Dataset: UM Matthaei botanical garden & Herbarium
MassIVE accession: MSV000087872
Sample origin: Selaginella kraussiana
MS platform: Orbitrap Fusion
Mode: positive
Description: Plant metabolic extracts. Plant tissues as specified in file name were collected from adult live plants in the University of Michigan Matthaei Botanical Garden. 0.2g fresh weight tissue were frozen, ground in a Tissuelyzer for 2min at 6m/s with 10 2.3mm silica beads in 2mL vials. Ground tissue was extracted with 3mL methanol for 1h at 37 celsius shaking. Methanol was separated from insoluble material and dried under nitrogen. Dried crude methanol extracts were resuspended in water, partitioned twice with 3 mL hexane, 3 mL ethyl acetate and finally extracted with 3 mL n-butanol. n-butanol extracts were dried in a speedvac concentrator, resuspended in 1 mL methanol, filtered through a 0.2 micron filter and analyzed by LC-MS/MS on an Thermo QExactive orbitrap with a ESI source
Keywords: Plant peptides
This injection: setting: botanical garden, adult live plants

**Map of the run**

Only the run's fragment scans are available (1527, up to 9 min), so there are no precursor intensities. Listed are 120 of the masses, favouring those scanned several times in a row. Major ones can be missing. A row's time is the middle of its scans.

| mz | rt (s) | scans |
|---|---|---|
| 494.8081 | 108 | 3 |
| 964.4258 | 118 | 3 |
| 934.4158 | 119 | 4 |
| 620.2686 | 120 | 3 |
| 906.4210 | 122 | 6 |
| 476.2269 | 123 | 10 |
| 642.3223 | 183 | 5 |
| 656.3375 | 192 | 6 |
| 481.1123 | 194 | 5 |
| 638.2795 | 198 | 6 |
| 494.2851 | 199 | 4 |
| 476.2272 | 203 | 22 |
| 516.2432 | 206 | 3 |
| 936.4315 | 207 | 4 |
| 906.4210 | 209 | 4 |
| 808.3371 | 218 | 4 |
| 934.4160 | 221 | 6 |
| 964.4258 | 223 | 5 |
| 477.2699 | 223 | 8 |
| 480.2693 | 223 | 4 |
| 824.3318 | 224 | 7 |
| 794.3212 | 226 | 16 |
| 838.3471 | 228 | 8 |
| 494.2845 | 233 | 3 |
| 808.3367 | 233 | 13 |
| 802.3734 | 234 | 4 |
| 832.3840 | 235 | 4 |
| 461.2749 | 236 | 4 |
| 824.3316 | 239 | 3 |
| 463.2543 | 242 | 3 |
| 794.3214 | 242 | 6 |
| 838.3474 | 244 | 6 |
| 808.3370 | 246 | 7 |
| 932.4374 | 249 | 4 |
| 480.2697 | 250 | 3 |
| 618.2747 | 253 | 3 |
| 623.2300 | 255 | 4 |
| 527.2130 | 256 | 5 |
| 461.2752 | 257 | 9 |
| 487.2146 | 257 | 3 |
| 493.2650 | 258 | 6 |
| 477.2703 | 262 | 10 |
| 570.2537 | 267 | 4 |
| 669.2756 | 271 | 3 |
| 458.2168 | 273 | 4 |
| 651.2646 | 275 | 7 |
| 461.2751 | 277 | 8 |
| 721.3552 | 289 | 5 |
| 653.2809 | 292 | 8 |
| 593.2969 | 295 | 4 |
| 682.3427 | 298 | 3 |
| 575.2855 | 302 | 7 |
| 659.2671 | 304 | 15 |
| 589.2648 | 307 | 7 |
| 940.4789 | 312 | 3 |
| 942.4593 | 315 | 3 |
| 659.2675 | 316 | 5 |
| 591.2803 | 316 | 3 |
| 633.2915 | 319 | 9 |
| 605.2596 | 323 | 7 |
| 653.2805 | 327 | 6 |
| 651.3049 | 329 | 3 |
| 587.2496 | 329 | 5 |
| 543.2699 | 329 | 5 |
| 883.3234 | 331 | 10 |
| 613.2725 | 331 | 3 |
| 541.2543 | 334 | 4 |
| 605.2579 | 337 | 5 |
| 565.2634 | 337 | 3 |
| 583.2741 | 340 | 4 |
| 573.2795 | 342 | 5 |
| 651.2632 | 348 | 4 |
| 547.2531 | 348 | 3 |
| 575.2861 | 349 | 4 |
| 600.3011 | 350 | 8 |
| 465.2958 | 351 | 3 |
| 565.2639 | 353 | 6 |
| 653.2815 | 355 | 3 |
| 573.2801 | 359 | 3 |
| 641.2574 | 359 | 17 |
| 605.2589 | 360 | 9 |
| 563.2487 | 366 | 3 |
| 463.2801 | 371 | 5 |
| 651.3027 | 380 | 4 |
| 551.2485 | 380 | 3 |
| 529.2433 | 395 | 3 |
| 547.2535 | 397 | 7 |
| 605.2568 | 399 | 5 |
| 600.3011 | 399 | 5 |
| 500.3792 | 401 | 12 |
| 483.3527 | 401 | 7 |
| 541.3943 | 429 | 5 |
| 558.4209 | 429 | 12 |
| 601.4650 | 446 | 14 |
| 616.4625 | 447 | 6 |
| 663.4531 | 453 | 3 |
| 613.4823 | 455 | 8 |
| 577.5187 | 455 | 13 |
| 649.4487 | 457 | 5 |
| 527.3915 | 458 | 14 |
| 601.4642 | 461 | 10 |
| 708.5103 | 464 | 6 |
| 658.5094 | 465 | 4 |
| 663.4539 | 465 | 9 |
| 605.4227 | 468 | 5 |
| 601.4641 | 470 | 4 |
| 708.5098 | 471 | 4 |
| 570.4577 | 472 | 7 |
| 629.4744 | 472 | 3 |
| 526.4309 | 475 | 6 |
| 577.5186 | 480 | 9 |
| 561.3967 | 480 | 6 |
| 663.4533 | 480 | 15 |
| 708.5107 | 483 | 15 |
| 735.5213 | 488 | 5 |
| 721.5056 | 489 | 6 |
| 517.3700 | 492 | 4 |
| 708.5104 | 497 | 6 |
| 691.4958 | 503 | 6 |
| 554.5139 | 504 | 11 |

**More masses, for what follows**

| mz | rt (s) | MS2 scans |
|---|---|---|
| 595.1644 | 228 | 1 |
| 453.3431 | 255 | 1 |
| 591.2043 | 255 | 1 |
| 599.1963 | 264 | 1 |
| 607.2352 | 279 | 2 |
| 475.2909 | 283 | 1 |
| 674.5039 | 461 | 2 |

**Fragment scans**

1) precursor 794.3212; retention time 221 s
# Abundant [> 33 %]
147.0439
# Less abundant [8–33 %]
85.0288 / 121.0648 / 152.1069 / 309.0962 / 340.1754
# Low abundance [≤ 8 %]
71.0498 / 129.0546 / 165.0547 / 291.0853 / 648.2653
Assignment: Likely formula C38H51NO17 ([M+H]+, ion C38H52NO17+). Likely class: Organooxygen compounds.
Peak formulas, by exact mass:
- 340.1754 = C17H26NO6+
- 309.0962 = C15H17O7+
- 291.0853 = C15H15O6+
- 165.0547 = C9H9O3+
- 152.1069 = C9H14NO+
- 147.0439 = C9H7O2+
- 129.0546 = C6H9O3+
- 121.0648 = C8H9O+
- 85.0288 = C4H5O2+
- 71.0498 = C4H7O+

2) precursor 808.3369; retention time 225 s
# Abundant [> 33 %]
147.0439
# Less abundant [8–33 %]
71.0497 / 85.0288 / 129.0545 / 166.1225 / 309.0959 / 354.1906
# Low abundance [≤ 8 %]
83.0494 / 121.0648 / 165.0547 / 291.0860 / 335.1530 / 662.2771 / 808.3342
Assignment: Likely formula C39H53NO17 ([M+H]+, ion C39H54NO17+).
Peak formulas, by exact mass:
- 808.3342 = precursor
- 354.1906 = C18H28NO6+
- 309.0959 = C15H17O7+
- 291.0860 = C15H15O6+
- 166.1225 = C10H16NO+
- 147.0439 = C9H7O2+
- 129.0545 = C6H9O3+
- 121.0648 = C8H9O+
- 85.0288 = C4H5O2+
- 71.0497 = C4H7O+

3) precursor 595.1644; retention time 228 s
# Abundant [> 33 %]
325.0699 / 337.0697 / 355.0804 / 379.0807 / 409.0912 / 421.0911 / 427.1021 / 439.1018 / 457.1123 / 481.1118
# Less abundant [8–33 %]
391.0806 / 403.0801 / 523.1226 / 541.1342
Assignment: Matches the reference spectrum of Vicenin 2. Formula C27H30O15, ion [M+H]+, structure c12oc(-c3ccc(O)cc3)cc(=O)c1c(O)c(C1OC(CO)C(O)C(O)C1O)c(O)c2C1OC(CO)C(O)C(O)C1O.
Peak formulas, by exact mass:
- 541.1342 = C27H25O12+
- 523.1226 = C27H23O11+
- 481.1118 = C25H21O10+
- 457.1123 = C23H21O10+
- 427.1021 = C22H19O9+
- 355.0804 = C19H15O7+
- 337.0697 = C19H13O6+
- 325.0699 = C18H13O6+

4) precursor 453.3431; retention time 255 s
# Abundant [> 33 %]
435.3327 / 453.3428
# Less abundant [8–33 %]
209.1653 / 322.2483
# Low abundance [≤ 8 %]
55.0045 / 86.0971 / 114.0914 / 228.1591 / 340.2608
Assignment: [M+H]+ of C24H44N4O4; best candidate, uncertain: O=C1CCCCCNC(=O)CCCCCNC(=O)CCCCCNC(=O)CCCCCN1.
Peak formulas, by exact mass:
- 453.3428 = precursor
- 435.3327 = C24H43N4O3+
- 322.2483 = C18H32N3O2+
- 228.1591 = C12H22NO3+
- 209.1653 = C12H21N2O+
- 114.0914 = C6H12NO+
Chance of each structure for C24H44N4O4 [M+H]+:
- 0.63 O=C1CCCCCNC(=O)CCCCCNC(=O)CCCCCNC(=O)CCCCCN1
- 0.37 other

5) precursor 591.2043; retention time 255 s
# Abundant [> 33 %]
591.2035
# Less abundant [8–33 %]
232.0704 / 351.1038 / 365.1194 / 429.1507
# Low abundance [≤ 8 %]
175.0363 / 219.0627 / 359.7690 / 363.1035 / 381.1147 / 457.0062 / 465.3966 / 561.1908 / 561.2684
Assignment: Tentatively Citrusin B, COc1cc(C(O)C(CO)Oc2c(OC)cc(C=CCO)cc2OC)ccc1OC1OC(CO)C(O)C(O)C1O or a related isomer (C27H36O13, [M+Na]+). Likely class: Lignan glycosides.
Peak formulas, by exact mass:
- 591.2035 = precursor
- 429.1507 = C21H26NaO8+
- 381.1147 = C16H22NaO9+
- 365.1194 = C16H22NaO8+
- 363.1035 = C16H20NaO8+
- 351.1038 = C15H20NaO8+
- 232.0704 = C11H13NaO4+•
- 219.0627 = C10H12NaO4+
- 175.0363 = C8H8NaO3+

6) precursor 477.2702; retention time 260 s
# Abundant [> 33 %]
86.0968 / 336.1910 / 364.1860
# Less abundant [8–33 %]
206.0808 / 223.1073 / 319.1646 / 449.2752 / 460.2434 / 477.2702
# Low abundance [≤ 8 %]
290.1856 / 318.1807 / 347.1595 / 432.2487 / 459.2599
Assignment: Likely formula C24H36N4O6 ([M+H]+, ion C24H37N4O6+). Likely class: Carboxylic acids and derivatives.
Peak formulas, by exact mass:
- 477.2702 = precursor
- 460.2434 = C24H34N3O6+
- 459.2599 = C24H35N4O5+
- 449.2752 = C23H37N4O5+
- 432.2487 = C23H34N3O5+
- 364.1860 = C18H26N3O5+
- 347.1595 = C18H23N2O5+
- 336.1910 = C17H26N3O4+
- 319.1646 = C17H23N2O4+
- 318.1807 = C17H24N3O3+
- 290.1856 = C16H24N3O2+
- 223.1073 = C11H15N2O3+
- 206.0808 = C11H12NO3+
- 86.0968 = C5H12N+

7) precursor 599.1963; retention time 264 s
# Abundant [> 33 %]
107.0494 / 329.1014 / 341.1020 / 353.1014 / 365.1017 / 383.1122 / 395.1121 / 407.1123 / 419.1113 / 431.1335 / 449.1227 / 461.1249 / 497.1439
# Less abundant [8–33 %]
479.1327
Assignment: [M+H]+ of C27H34O15; best candidate, uncertain: Phloretin + C-Hex, C-Hex, O=C(CCc1ccc(O)cc1)c1c(O)c(C2OC(CO)C(O)C(O)C2O)c(O)c(C2OC(CO)C(O)C(O)C2O)c1O.
Peak formulas, by exact mass:
- 497.1439 = C26H25O10+
- 479.1327 = C26H23O9+
- 449.1227 = C25H21O8+
- 431.1335 = C22H23O9+
- 419.1113 = C24H19O7+
- 341.1020 = C19H17O6+
- 329.1014 = C18H17O6+
- 107.0494 = C7H7O+
Chance of each structure for C27H34O15 [M+H]+:
- 0.52 Phloretin + C-Hex, C-Hex, O=C(CCc1ccc(O)cc1)c1c(O)c(C2OC(CO)C(O)C(O)C2O)c(O)c(C2OC(CO)C(O)C(O)C2O)c1O
- 0.03 O=C(CCc1cc(C2OC(CO)C(O)C(O)C2O)c(O)c(C2OC(CO)C(O)C(O)C2O)c1)c1c(O)cc(O)cc1O
- 0.45 other

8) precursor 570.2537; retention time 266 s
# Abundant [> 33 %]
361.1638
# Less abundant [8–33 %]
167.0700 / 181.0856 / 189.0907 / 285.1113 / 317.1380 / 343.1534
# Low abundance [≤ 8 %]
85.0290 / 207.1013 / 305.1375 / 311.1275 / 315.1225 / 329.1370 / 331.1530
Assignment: Tentatively COc1cc(C2Oc3c(OC)cc(CCCO)cc3C2COC2OC(CO)C(O)C(O)C2O)cc(OC)c1O or a related isomer (C27H36O12, [M+NH4]+).
Peak formulas, by exact mass:
- 361.1638 = C20H25O6+
- 343.1534 = C20H23O5+
- 331.1530 = C19H23O5+
- 317.1380 = C18H21O5+
- 315.1225 = C18H19O5+
- 285.1113 = C17H17O4+
- 207.1013 = C12H15O3+
- 189.0907 = C12H13O2+
- 181.0856 = C10H13O3+
- 167.0700 = C9H11O3+

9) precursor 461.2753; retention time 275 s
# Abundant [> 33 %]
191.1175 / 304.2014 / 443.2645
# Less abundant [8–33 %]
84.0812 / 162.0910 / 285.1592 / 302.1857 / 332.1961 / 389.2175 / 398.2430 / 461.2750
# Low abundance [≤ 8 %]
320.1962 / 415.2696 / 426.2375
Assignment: Tentatively CCC(C)C1NC(=O)C(N)Cc2cc(ccc2OC)C=CNC(=O)C(C(C)(O)CC)NC1=O or a related isomer (C24H36N4O5, [M+H]+).
Peak formulas, by exact mass:
- 461.2750 = precursor
- 443.2645 = C24H35N4O4+
- 426.2375 = C24H32N3O4+
- 415.2696 = C23H35N4O3+
- 398.2430 = C23H32N3O3+
- 389.2175 = C20H29N4O4+
- 332.1961 = C18H26N3O3+
- 320.1962 = C17H26N3O3+
- 304.2014 = C17H26N3O2+
- 302.1857 = C17H24N3O2+
- 285.1592 = C17H21N2O2+
- 191.1175 = C11H15N2O+
- 162.0910 = C10H12NO+
- 84.0812 = C5H10N+
Chance of each structure for C24H36N4O5 [M+H]+:
- 0.41 CCC(C)C1NC(=O)C(N)Cc2cc(ccc2OC)C=CNC(=O)C(C(C)(O)CC)NC1=O
- 0.59 other

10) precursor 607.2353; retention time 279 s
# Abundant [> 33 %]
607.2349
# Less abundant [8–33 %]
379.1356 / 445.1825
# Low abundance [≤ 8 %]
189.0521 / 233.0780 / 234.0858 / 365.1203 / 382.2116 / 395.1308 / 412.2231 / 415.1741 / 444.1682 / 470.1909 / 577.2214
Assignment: Tentatively COc1cc(CCCO)cc(OC)c1OC(CO)Cc1cc(OC)c(OC2OC(CO)C(O)C(O)C2O)c(OC)c1 or a related isomer (C28H40O13, [M+Na]+). Likely class: Lignan glycosides.
Peak formulas, by exact mass:
- 607.2349 = precursor
- 445.1825 = C22H30NaO8+
- 395.1308 = C17H24NaO9+
- 379.1356 = C17H24NaO8+
- 365.1203 = C16H22NaO8+
- 234.0858 = C11H15NaO4+•
- 233.0780 = C11H14NaO4+
- 189.0521 = C9H10NaO3+

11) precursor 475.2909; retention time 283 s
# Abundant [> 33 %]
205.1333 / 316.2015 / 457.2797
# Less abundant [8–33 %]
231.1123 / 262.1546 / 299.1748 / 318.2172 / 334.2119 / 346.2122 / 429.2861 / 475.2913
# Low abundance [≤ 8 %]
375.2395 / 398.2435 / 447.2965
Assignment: Tentatively CCC(C)C1NC(=O)C(NC)Cc2cc(ccc2OC)C=CNC(=O)C(C(C)(O)CC)NC1=O or a related isomer (C25H38N4O5, [M+H]+).
Peak formulas, by exact mass:
- 475.2913 = precursor
- 457.2797 = C25H37N4O4+
- 447.2965 = C24H39N4O4+
- 429.2861 = C24H37N4O3+
- 398.2435 = C23H32N3O3+
- 375.2395 = C20H31N4O3+
- 346.2122 = C19H28N3O3+
- 334.2119 = C18H28N3O3+
- 318.2172 = C18H28N3O2+
- 316.2015 = C18H26N3O2+
- 299.1748 = C18H23N2O2+
- 262.1546 = C14H20N3O2+
- 231.1123 = C13H15N2O2+
- 205.1333 = C12H17N2O+

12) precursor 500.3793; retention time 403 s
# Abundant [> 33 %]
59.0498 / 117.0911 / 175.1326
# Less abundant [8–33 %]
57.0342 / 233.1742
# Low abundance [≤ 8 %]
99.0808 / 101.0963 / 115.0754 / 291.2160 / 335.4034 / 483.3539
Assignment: [M+NH4]+ of C24H50O9, probably PPG (8), CC(O)COC(C)COC(C)COC(C)COC(C)COC(C)COC(C)COC(C)CO.
Peak formulas, by exact mass:
- 233.1742 = C12H25O4+
- 175.1326 = C9H19O3+
- 117.0911 = C6H13O2+
- 115.0754 = C6H11O2+
- 99.0808 = C6H11O+
- 59.0498 = C3H7O+
- 57.0342 = C3H5O+
Chance of each structure for C24H50O9 [M+NH4]+:
- 0.72 PPG (8), CC(O)COC(C)COC(C)COC(C)COC(C)COC(C)COC(C)COC(C)CO
- 0.06 CC(O)COC(C)COC(C)COC(C)COCC(C)OCC(C)OCC(C)OCC(C)O
- 0.22 other

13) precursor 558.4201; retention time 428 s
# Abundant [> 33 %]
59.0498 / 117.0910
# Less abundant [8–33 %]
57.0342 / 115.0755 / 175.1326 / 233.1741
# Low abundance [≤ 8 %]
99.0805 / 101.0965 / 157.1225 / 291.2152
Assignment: C27H56O10, seen as [M+NH4]+; assigned to PPG (9), CC(O)COC(C)COC(C)COC(C)COC(C)COC(C)COC(C)COC(C)COC(C)CO. Likely class: Organooxygen compounds.
Peak formulas, by exact mass:
- 233.1741 = C12H25O4+
- 175.1326 = C9H19O3+
- 117.0910 = C6H13O2+
- 115.0755 = C6H11O2+
- 99.0805 = C6H11O+
- 59.0498 = C3H7O+
- 57.0342 = C3H5O+
Chance of each structure for C27H56O10 [M+NH4]+:
- 0.96 PPG (9), CC(O)COC(C)COC(C)COC(C)COC(C)COC(C)COC(C)COC(C)COC(C)CO
- 0.04 other

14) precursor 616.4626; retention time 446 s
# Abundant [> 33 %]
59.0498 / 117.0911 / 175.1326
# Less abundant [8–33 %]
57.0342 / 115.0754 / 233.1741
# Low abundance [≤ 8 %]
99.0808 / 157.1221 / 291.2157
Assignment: [M+NH4]+ of C30H62O11, probably PPG (10), CC(O)COC(C)COC(C)COC(C)COC(C)COC(C)COC(C)COC(C)COC(C)COC(C)CO. Likely class: Organooxygen compounds.
Peak formulas, by exact mass:
- 233.1741 = C12H25O4+
- 175.1326 = C9H19O3+
- 117.0911 = C6H13O2+
- 115.0754 = C6H11O2+
- 99.0808 = C6H11O+
- 59.0498 = C3H7O+
- 57.0342 = C3H5O+
Chance of each structure for C30H62O11 [M+NH4]+:
- 0.81 PPG (10), CC(O)COC(C)COC(C)COC(C)COC(C)COC(C)COC(C)COC(C)COC(C)COC(C)CO
- 0.06 CC(O)COC(C)COC(C)COC(C)COC(C)COCC(C)OCC(C)OCC(C)OCC(C)OCC(C)O
- 0.13 other

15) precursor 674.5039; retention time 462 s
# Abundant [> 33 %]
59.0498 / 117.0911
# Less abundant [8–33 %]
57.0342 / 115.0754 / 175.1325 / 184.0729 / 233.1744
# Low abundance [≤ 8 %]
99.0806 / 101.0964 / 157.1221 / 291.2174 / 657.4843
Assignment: C33H68O12, seen as [M+NH4]+; assigned to PPG (11), CC(O)COC(C)COC(C)COC(C)COC(C)COC(C)COC(C)COC(C)COC(C)COC(C)COC(C)CO.
Peak formulas, by exact mass:
- 233.1744 = C12H25O4+
- 175.1325 = C9H19O3+
- 117.0911 = C6H13O2+
- 115.0754 = C6H11O2+
- 99.0806 = C6H11O+
- 59.0498 = C3H7O+
- 57.0342 = C3H5O+
Chance of each structure for C33H68O12 [M+NH4]+:
- 0.94 PPG (11), CC(O)COC(C)COC(C)COC(C)COC(C)COC(C)COC(C)COC(C)COC(C)COC(C)COC(C)CO
- 0.06 other

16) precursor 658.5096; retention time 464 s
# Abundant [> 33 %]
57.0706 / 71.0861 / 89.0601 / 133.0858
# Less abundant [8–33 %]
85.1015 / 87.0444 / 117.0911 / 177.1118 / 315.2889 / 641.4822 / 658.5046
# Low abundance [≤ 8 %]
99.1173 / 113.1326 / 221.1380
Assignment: Tentatively C13-Alcohol-10-ethoxylate, CCCCCCCCCCCCCOCCOCCOCCOCCOCCOCCOCCOCCOCCOCCO or a related isomer (C33H68O11, [M+NH4]+).
Peak formulas, by exact mass:
- 658.5046 = precursor
- 641.4822 = C33H69O11+
- 315.2889 = C19H39O3+
- 221.1380 = C10H21O5+
- 177.1118 = C8H17O4+
- 133.0858 = C6H13O3+
- 117.0911 = C6H13O2+
- 113.1326 = C8H17+
- 99.1173 = C7H15+
- 89.0601 = C4H9O2+
- 87.0444 = C4H7O2+
- 85.1015 = C6H13+
- 71.0861 = C5H11+
- 57.0706 = C4H9+
Chance of each structure for C33H68O11 [M+NH4]+:
- 0.38 C13-Alcohol-10-ethoxylate, CCCCCCCCCCCCCOCCOCCOCCOCCOCCOCCOCCOCCOCCOCCO
- 0.04 CC(C)CCCCCCCCCCOCCOCCOCCOCCOCCOCCOCCOCCOCCOCCO
- 0.58 other

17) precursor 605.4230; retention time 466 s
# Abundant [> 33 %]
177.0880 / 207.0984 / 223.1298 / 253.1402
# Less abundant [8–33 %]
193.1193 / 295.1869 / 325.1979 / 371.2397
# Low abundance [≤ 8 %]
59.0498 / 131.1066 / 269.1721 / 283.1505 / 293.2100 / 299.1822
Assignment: Tentatively Polidocanol, CCCCCCCCCCCCOCCOCCOCCOCCOCCOCCOCCOCCOCCO or a related isomer (C30H62O10, [M+Na]+). Another ion of the same compound would help confirm this.
Peak formulas, by exact mass:
- 371.2397 = C18H36NaO6+
- 299.1822 = C14H28NaO5+
- 269.1721 = C13H26NaO4+

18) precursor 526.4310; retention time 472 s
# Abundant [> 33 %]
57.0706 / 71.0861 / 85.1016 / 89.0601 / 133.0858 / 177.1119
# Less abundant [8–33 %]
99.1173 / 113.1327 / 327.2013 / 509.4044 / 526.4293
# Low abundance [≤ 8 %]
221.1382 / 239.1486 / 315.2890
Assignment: Tentatively CCCCCCCCCCCCCOCCOCCOCCOCCOCCOCCOCCO or a related isomer (C27H56O8, [M+NH4]+).
Peak formulas, by exact mass:
- 526.4293 = precursor
- 509.4044 = C27H57O8+
- 327.2013 = C14H31O8+
- 239.1486 = C10H23O6+
- 113.1327 = C8H17+
- 99.1173 = C7H15+
- 85.1016 = C6H13+
- 71.0861 = C5H11+
- 57.0706 = C4H9+

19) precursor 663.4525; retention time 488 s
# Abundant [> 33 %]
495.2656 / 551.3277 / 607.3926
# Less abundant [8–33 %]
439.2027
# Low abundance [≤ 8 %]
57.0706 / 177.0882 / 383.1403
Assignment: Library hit: Tris(2,4-di-tert-butylphenyl)phosphate; C42H63O4P; [M+H]+; CC(C)(C)c1ccc(OP(=O)(Oc2ccc(C(C)(C)C)cc2C(C)(C)C)Oc2ccc(C(C)(C)C)cc2C(C)(C)C)c(C(C)(C)C)c1.
Peak formulas, by exact mass:
- 607.3926 = C38H56O4P+
- 551.3277 = C34H48O4P+
- 495.2656 = C30H40O4P+
- 439.2027 = C26H32O4P+
- 383.1403 = C22H24O4P+

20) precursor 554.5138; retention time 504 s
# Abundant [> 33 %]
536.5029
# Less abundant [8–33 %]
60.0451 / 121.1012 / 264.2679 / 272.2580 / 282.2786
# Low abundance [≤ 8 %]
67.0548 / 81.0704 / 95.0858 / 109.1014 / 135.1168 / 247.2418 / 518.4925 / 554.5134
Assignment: Likely formula C34H67NO4 ([M+H]+, ion C34H68NO4+). Likely class: Sphingolipids.
Peak formulas, by exact mass:
- 554.5134 = precursor
- 536.5029 = C34H66NO3+
- 518.4925 = C34H64NO2+
- 282.2786 = C18H36NO+
- 272.2580 = C16H34NO2+
- 264.2679 = C18H34N+
- 247.2418 = C18H31+
- 135.1168 = C10H15+
- 121.1012 = C9H13+
- 95.0858 = C7H11+
- 60.0451 = C2H6NO+

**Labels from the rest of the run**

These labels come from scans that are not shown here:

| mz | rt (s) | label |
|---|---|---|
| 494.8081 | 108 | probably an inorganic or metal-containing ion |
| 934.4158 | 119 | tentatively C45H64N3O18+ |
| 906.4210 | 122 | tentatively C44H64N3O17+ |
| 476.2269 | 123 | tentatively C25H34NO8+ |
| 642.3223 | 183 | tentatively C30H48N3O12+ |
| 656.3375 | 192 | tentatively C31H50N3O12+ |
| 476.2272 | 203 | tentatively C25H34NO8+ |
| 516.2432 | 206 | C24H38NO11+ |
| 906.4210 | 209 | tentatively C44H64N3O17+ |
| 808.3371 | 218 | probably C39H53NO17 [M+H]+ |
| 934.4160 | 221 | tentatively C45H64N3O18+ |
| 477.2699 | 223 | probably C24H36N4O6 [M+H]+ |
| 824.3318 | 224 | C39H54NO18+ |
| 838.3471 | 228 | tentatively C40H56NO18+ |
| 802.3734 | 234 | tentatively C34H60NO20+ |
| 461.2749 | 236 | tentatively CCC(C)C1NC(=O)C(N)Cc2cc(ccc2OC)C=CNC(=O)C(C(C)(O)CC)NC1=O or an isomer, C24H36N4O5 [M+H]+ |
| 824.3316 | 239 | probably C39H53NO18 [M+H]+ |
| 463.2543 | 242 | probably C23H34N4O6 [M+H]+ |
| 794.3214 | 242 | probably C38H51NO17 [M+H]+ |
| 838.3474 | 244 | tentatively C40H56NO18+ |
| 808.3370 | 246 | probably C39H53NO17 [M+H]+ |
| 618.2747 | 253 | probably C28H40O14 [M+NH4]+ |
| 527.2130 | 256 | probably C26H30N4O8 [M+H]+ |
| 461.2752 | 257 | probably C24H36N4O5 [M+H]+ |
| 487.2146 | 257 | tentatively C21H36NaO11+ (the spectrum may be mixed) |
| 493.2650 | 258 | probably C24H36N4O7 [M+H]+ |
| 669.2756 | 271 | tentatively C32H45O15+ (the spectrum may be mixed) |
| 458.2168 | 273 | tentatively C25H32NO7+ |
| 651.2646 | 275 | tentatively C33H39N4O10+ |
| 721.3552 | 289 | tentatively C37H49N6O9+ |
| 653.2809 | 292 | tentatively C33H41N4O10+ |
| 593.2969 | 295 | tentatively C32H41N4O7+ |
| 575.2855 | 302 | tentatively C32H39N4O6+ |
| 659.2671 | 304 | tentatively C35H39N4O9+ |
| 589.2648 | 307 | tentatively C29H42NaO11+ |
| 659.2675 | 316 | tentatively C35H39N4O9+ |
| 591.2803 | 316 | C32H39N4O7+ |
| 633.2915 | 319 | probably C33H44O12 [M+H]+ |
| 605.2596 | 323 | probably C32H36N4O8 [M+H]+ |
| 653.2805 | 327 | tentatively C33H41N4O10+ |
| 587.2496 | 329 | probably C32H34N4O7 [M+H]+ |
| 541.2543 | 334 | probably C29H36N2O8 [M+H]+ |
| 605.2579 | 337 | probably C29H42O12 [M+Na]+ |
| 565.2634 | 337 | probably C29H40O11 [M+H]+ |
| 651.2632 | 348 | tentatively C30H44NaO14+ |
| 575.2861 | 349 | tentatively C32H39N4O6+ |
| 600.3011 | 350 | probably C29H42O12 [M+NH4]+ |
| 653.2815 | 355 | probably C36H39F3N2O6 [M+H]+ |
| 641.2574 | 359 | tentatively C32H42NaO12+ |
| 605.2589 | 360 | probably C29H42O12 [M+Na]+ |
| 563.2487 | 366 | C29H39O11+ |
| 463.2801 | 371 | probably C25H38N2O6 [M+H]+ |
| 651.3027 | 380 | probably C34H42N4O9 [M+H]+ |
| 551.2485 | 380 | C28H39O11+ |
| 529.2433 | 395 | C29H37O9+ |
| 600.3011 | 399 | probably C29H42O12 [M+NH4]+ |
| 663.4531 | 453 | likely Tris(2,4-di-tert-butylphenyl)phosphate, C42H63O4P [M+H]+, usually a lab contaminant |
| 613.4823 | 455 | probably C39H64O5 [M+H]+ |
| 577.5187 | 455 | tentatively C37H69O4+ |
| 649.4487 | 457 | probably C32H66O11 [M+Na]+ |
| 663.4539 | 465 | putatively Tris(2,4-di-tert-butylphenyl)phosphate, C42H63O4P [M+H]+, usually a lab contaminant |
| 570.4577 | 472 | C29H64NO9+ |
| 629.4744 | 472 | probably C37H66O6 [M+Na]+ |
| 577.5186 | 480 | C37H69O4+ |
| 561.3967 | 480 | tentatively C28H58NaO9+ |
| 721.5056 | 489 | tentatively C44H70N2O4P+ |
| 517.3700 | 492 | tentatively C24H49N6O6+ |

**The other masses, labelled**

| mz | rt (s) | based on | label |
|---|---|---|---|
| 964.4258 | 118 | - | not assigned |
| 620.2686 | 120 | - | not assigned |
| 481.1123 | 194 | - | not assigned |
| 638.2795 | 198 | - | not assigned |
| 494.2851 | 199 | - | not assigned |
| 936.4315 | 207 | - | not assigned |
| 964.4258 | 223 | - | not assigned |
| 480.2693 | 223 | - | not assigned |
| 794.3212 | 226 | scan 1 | probably C38H51NO17 [M+H]+ |
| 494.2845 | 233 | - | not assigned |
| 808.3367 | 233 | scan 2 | probably C39H53NO17 [M+H]+ |
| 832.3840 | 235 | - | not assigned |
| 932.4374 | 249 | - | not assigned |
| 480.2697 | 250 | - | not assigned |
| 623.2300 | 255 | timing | probably [M+Na]+ of the molecule that gives 618.2747 (C28H40O14) |
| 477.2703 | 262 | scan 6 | probably C24H36N4O6 [M+H]+ |
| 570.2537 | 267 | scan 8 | tentatively COc1cc(C2Oc3c(OC)cc(CCCO)cc3C2COC2OC(CO)C(O)C(O)C2O)cc(OC)c1O or an isomer, C27H36O12 [M+NH4]+ |
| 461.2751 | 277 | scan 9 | tentatively CCC(C)C1NC(=O)C(N)Cc2cc(ccc2OC)C=CNC(=O)C(C(C)(O)CC)NC1=O or an isomer, C24H36N4O5 [M+H]+ |
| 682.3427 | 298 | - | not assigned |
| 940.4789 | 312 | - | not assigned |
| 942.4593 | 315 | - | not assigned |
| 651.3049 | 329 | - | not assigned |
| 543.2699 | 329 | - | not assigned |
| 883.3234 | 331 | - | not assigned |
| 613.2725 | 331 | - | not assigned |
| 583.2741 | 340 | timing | probably [M+H]+ of the molecule that gives 605.2579 (C29H42O12) |
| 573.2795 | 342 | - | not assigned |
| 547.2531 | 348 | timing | probably [M+H-2H2O]+ of the molecule that gives 600.3011 (C29H42O12) |
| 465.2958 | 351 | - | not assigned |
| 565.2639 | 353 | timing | probably [M+H-H2O]+ of the molecule that gives 600.3011 (C29H42O12) |
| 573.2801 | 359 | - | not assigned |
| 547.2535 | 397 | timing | probably [M+H-2H2O]+ of the molecule that gives 600.3011 (C29H42O12) |
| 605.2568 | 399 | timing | probably [M+Na]+ of the molecule that gives 600.3011 (C29H42O12) |
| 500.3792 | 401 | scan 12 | likely PPG (8), C24H50O9 [M+NH4]+, usually a lab contaminant |
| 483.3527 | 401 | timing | probably [M+H]+ of the molecule that gives 500.3792 (likely PPG (8)), usually a lab contaminant |
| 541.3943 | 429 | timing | probably [M+H]+ of the molecule that gives 558.4209 (PPG (9)), usually a lab contaminant |
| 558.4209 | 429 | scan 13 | PPG (9), C27H56O10 [M+NH4]+, usually a lab contaminant |
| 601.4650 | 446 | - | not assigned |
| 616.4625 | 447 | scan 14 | likely PPG (10), C30H62O11 [M+NH4]+, usually a lab contaminant |
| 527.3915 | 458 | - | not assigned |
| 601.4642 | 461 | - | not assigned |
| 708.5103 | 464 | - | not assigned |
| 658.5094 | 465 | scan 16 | tentatively C13-Alcohol-10-ethoxylate or an isomer, C33H68O11 [M+NH4]+, usually a lab contaminant |
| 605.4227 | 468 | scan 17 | tentatively Polidocanol or an isomer, C30H62O10 [M+Na]+, usually a lab contaminant |
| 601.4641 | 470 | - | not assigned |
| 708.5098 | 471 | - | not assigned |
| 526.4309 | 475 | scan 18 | tentatively CCCCCCCCCCCCCOCCOCCOCCOCCOCCOCCOCCO or an isomer, C27H56O8 [M+NH4]+, usually a lab contaminant |
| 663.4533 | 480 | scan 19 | putatively Tris(2,4-di-tert-butylphenyl)phosphate, C42H63O4P [M+H]+, usually a lab contaminant |
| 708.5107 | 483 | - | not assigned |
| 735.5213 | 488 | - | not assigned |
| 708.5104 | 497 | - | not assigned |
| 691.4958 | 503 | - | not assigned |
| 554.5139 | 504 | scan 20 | probably C34H67NO4 [M+H]+ |
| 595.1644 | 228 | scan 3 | putatively Vicenin 2, C27H30O15 [M+H]+ |
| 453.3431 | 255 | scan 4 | tentatively O=C1CCCCCNC(=O)CCCCCNC(=O)CCCCCNC(=O)CCCCCN1, C24H44N4O4 [M+H]+, usually a lab contaminant |
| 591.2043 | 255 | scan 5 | tentatively Citrusin B or an isomer, C27H36O13 [M+Na]+ |
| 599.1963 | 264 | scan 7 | tentatively Phloretin + C-Hex, C-Hex, C27H34O15 [M+H]+ |
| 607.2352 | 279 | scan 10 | tentatively COc1cc(CCCO)cc(OC)c1OC(CO)Cc1cc(OC)c(OC2OC(CO)C(O)C(O)C2O)c(OC)c1 or an isomer, C28H40O13 [M+Na]+ |
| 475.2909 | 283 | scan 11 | tentatively CCC(C)C1NC(=O)C(NC)Cc2cc(ccc2OC)C=CNC(=O)C(C(C)(O)CC)NC1=O or an isomer, C25H38N4O5 [M+H]+ |
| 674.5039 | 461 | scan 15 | PPG (11), C33H68O12 [M+NH4]+, usually a lab contaminant |

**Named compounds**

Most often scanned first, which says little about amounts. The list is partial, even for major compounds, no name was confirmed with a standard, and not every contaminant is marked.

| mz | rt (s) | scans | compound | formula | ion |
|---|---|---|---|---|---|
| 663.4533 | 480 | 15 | putatively Tris(2,4-di-tert-butylphenyl)phosphate, usually a lab contaminant | C42H63O4P | [M+H]+ |
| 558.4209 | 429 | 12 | PPG (9), usually a lab contaminant | C27H56O10 | [M+NH4]+ |
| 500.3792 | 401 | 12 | likely PPG (8), usually a lab contaminant | C24H50O9 | [M+NH4]+ |
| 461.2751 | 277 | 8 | tentatively CCC(C)C1NC(=O)C(N)Cc2cc(ccc2OC)C=CNC(=O)C(C(C)(O)CC)NC1=O or an isomer | C24H36N4O5 | [M+H]+ |
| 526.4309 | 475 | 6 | tentatively CCCCCCCCCCCCCOCCOCCOCCOCCOCCOCCOCCO or an isomer, usually a lab contaminant | C27H56O8 | [M+NH4]+ |
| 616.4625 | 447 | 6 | likely PPG (10), usually a lab contaminant | C30H62O11 | [M+NH4]+ |
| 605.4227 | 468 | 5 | tentatively Polidocanol or an isomer, usually a lab contaminant | C30H62O10 | [M+Na]+ |
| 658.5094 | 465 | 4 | tentatively C13-Alcohol-10-ethoxylate or an isomer, usually a lab contaminant | C33H68O11 | [M+NH4]+ |
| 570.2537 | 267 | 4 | tentatively COc1cc(C2Oc3c(OC)cc(CCCO)cc3C2COC2OC(CO)C(O)C(O)C2O)cc(OC)c1O or an isomer | C27H36O12 | [M+NH4]+ |
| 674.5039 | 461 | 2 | PPG (11), usually a lab contaminant | C33H68O12 | [M+NH4]+ |
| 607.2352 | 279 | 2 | tentatively COc1cc(CCCO)cc(OC)c1OC(CO)Cc1cc(OC)c(OC2OC(CO)C(O)C(O)C2O)c(OC)c1 or an isomer | C28H40O13 | [M+Na]+ |
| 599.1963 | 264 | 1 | tentatively Phloretin + C-Hex, C-Hex | C27H34O15 | [M+H]+ |
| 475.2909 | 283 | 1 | tentatively CCC(C)C1NC(=O)C(NC)Cc2cc(ccc2OC)C=CNC(=O)C(C(C)(O)CC)NC1=O or an isomer | C25H38N4O5 | [M+H]+ |
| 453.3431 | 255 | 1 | tentatively O=C1CCCCCNC(=O)CCCCCNC(=O)CCCCCNC(=O)CCCCCN1, usually a lab contaminant | C24H44N4O4 | [M+H]+ |
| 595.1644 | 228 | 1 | putatively Vicenin 2 | C27H30O15 | [M+H]+ |
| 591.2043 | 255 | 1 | tentatively Citrusin B or an isomer | C27H36O13 | [M+Na]+ |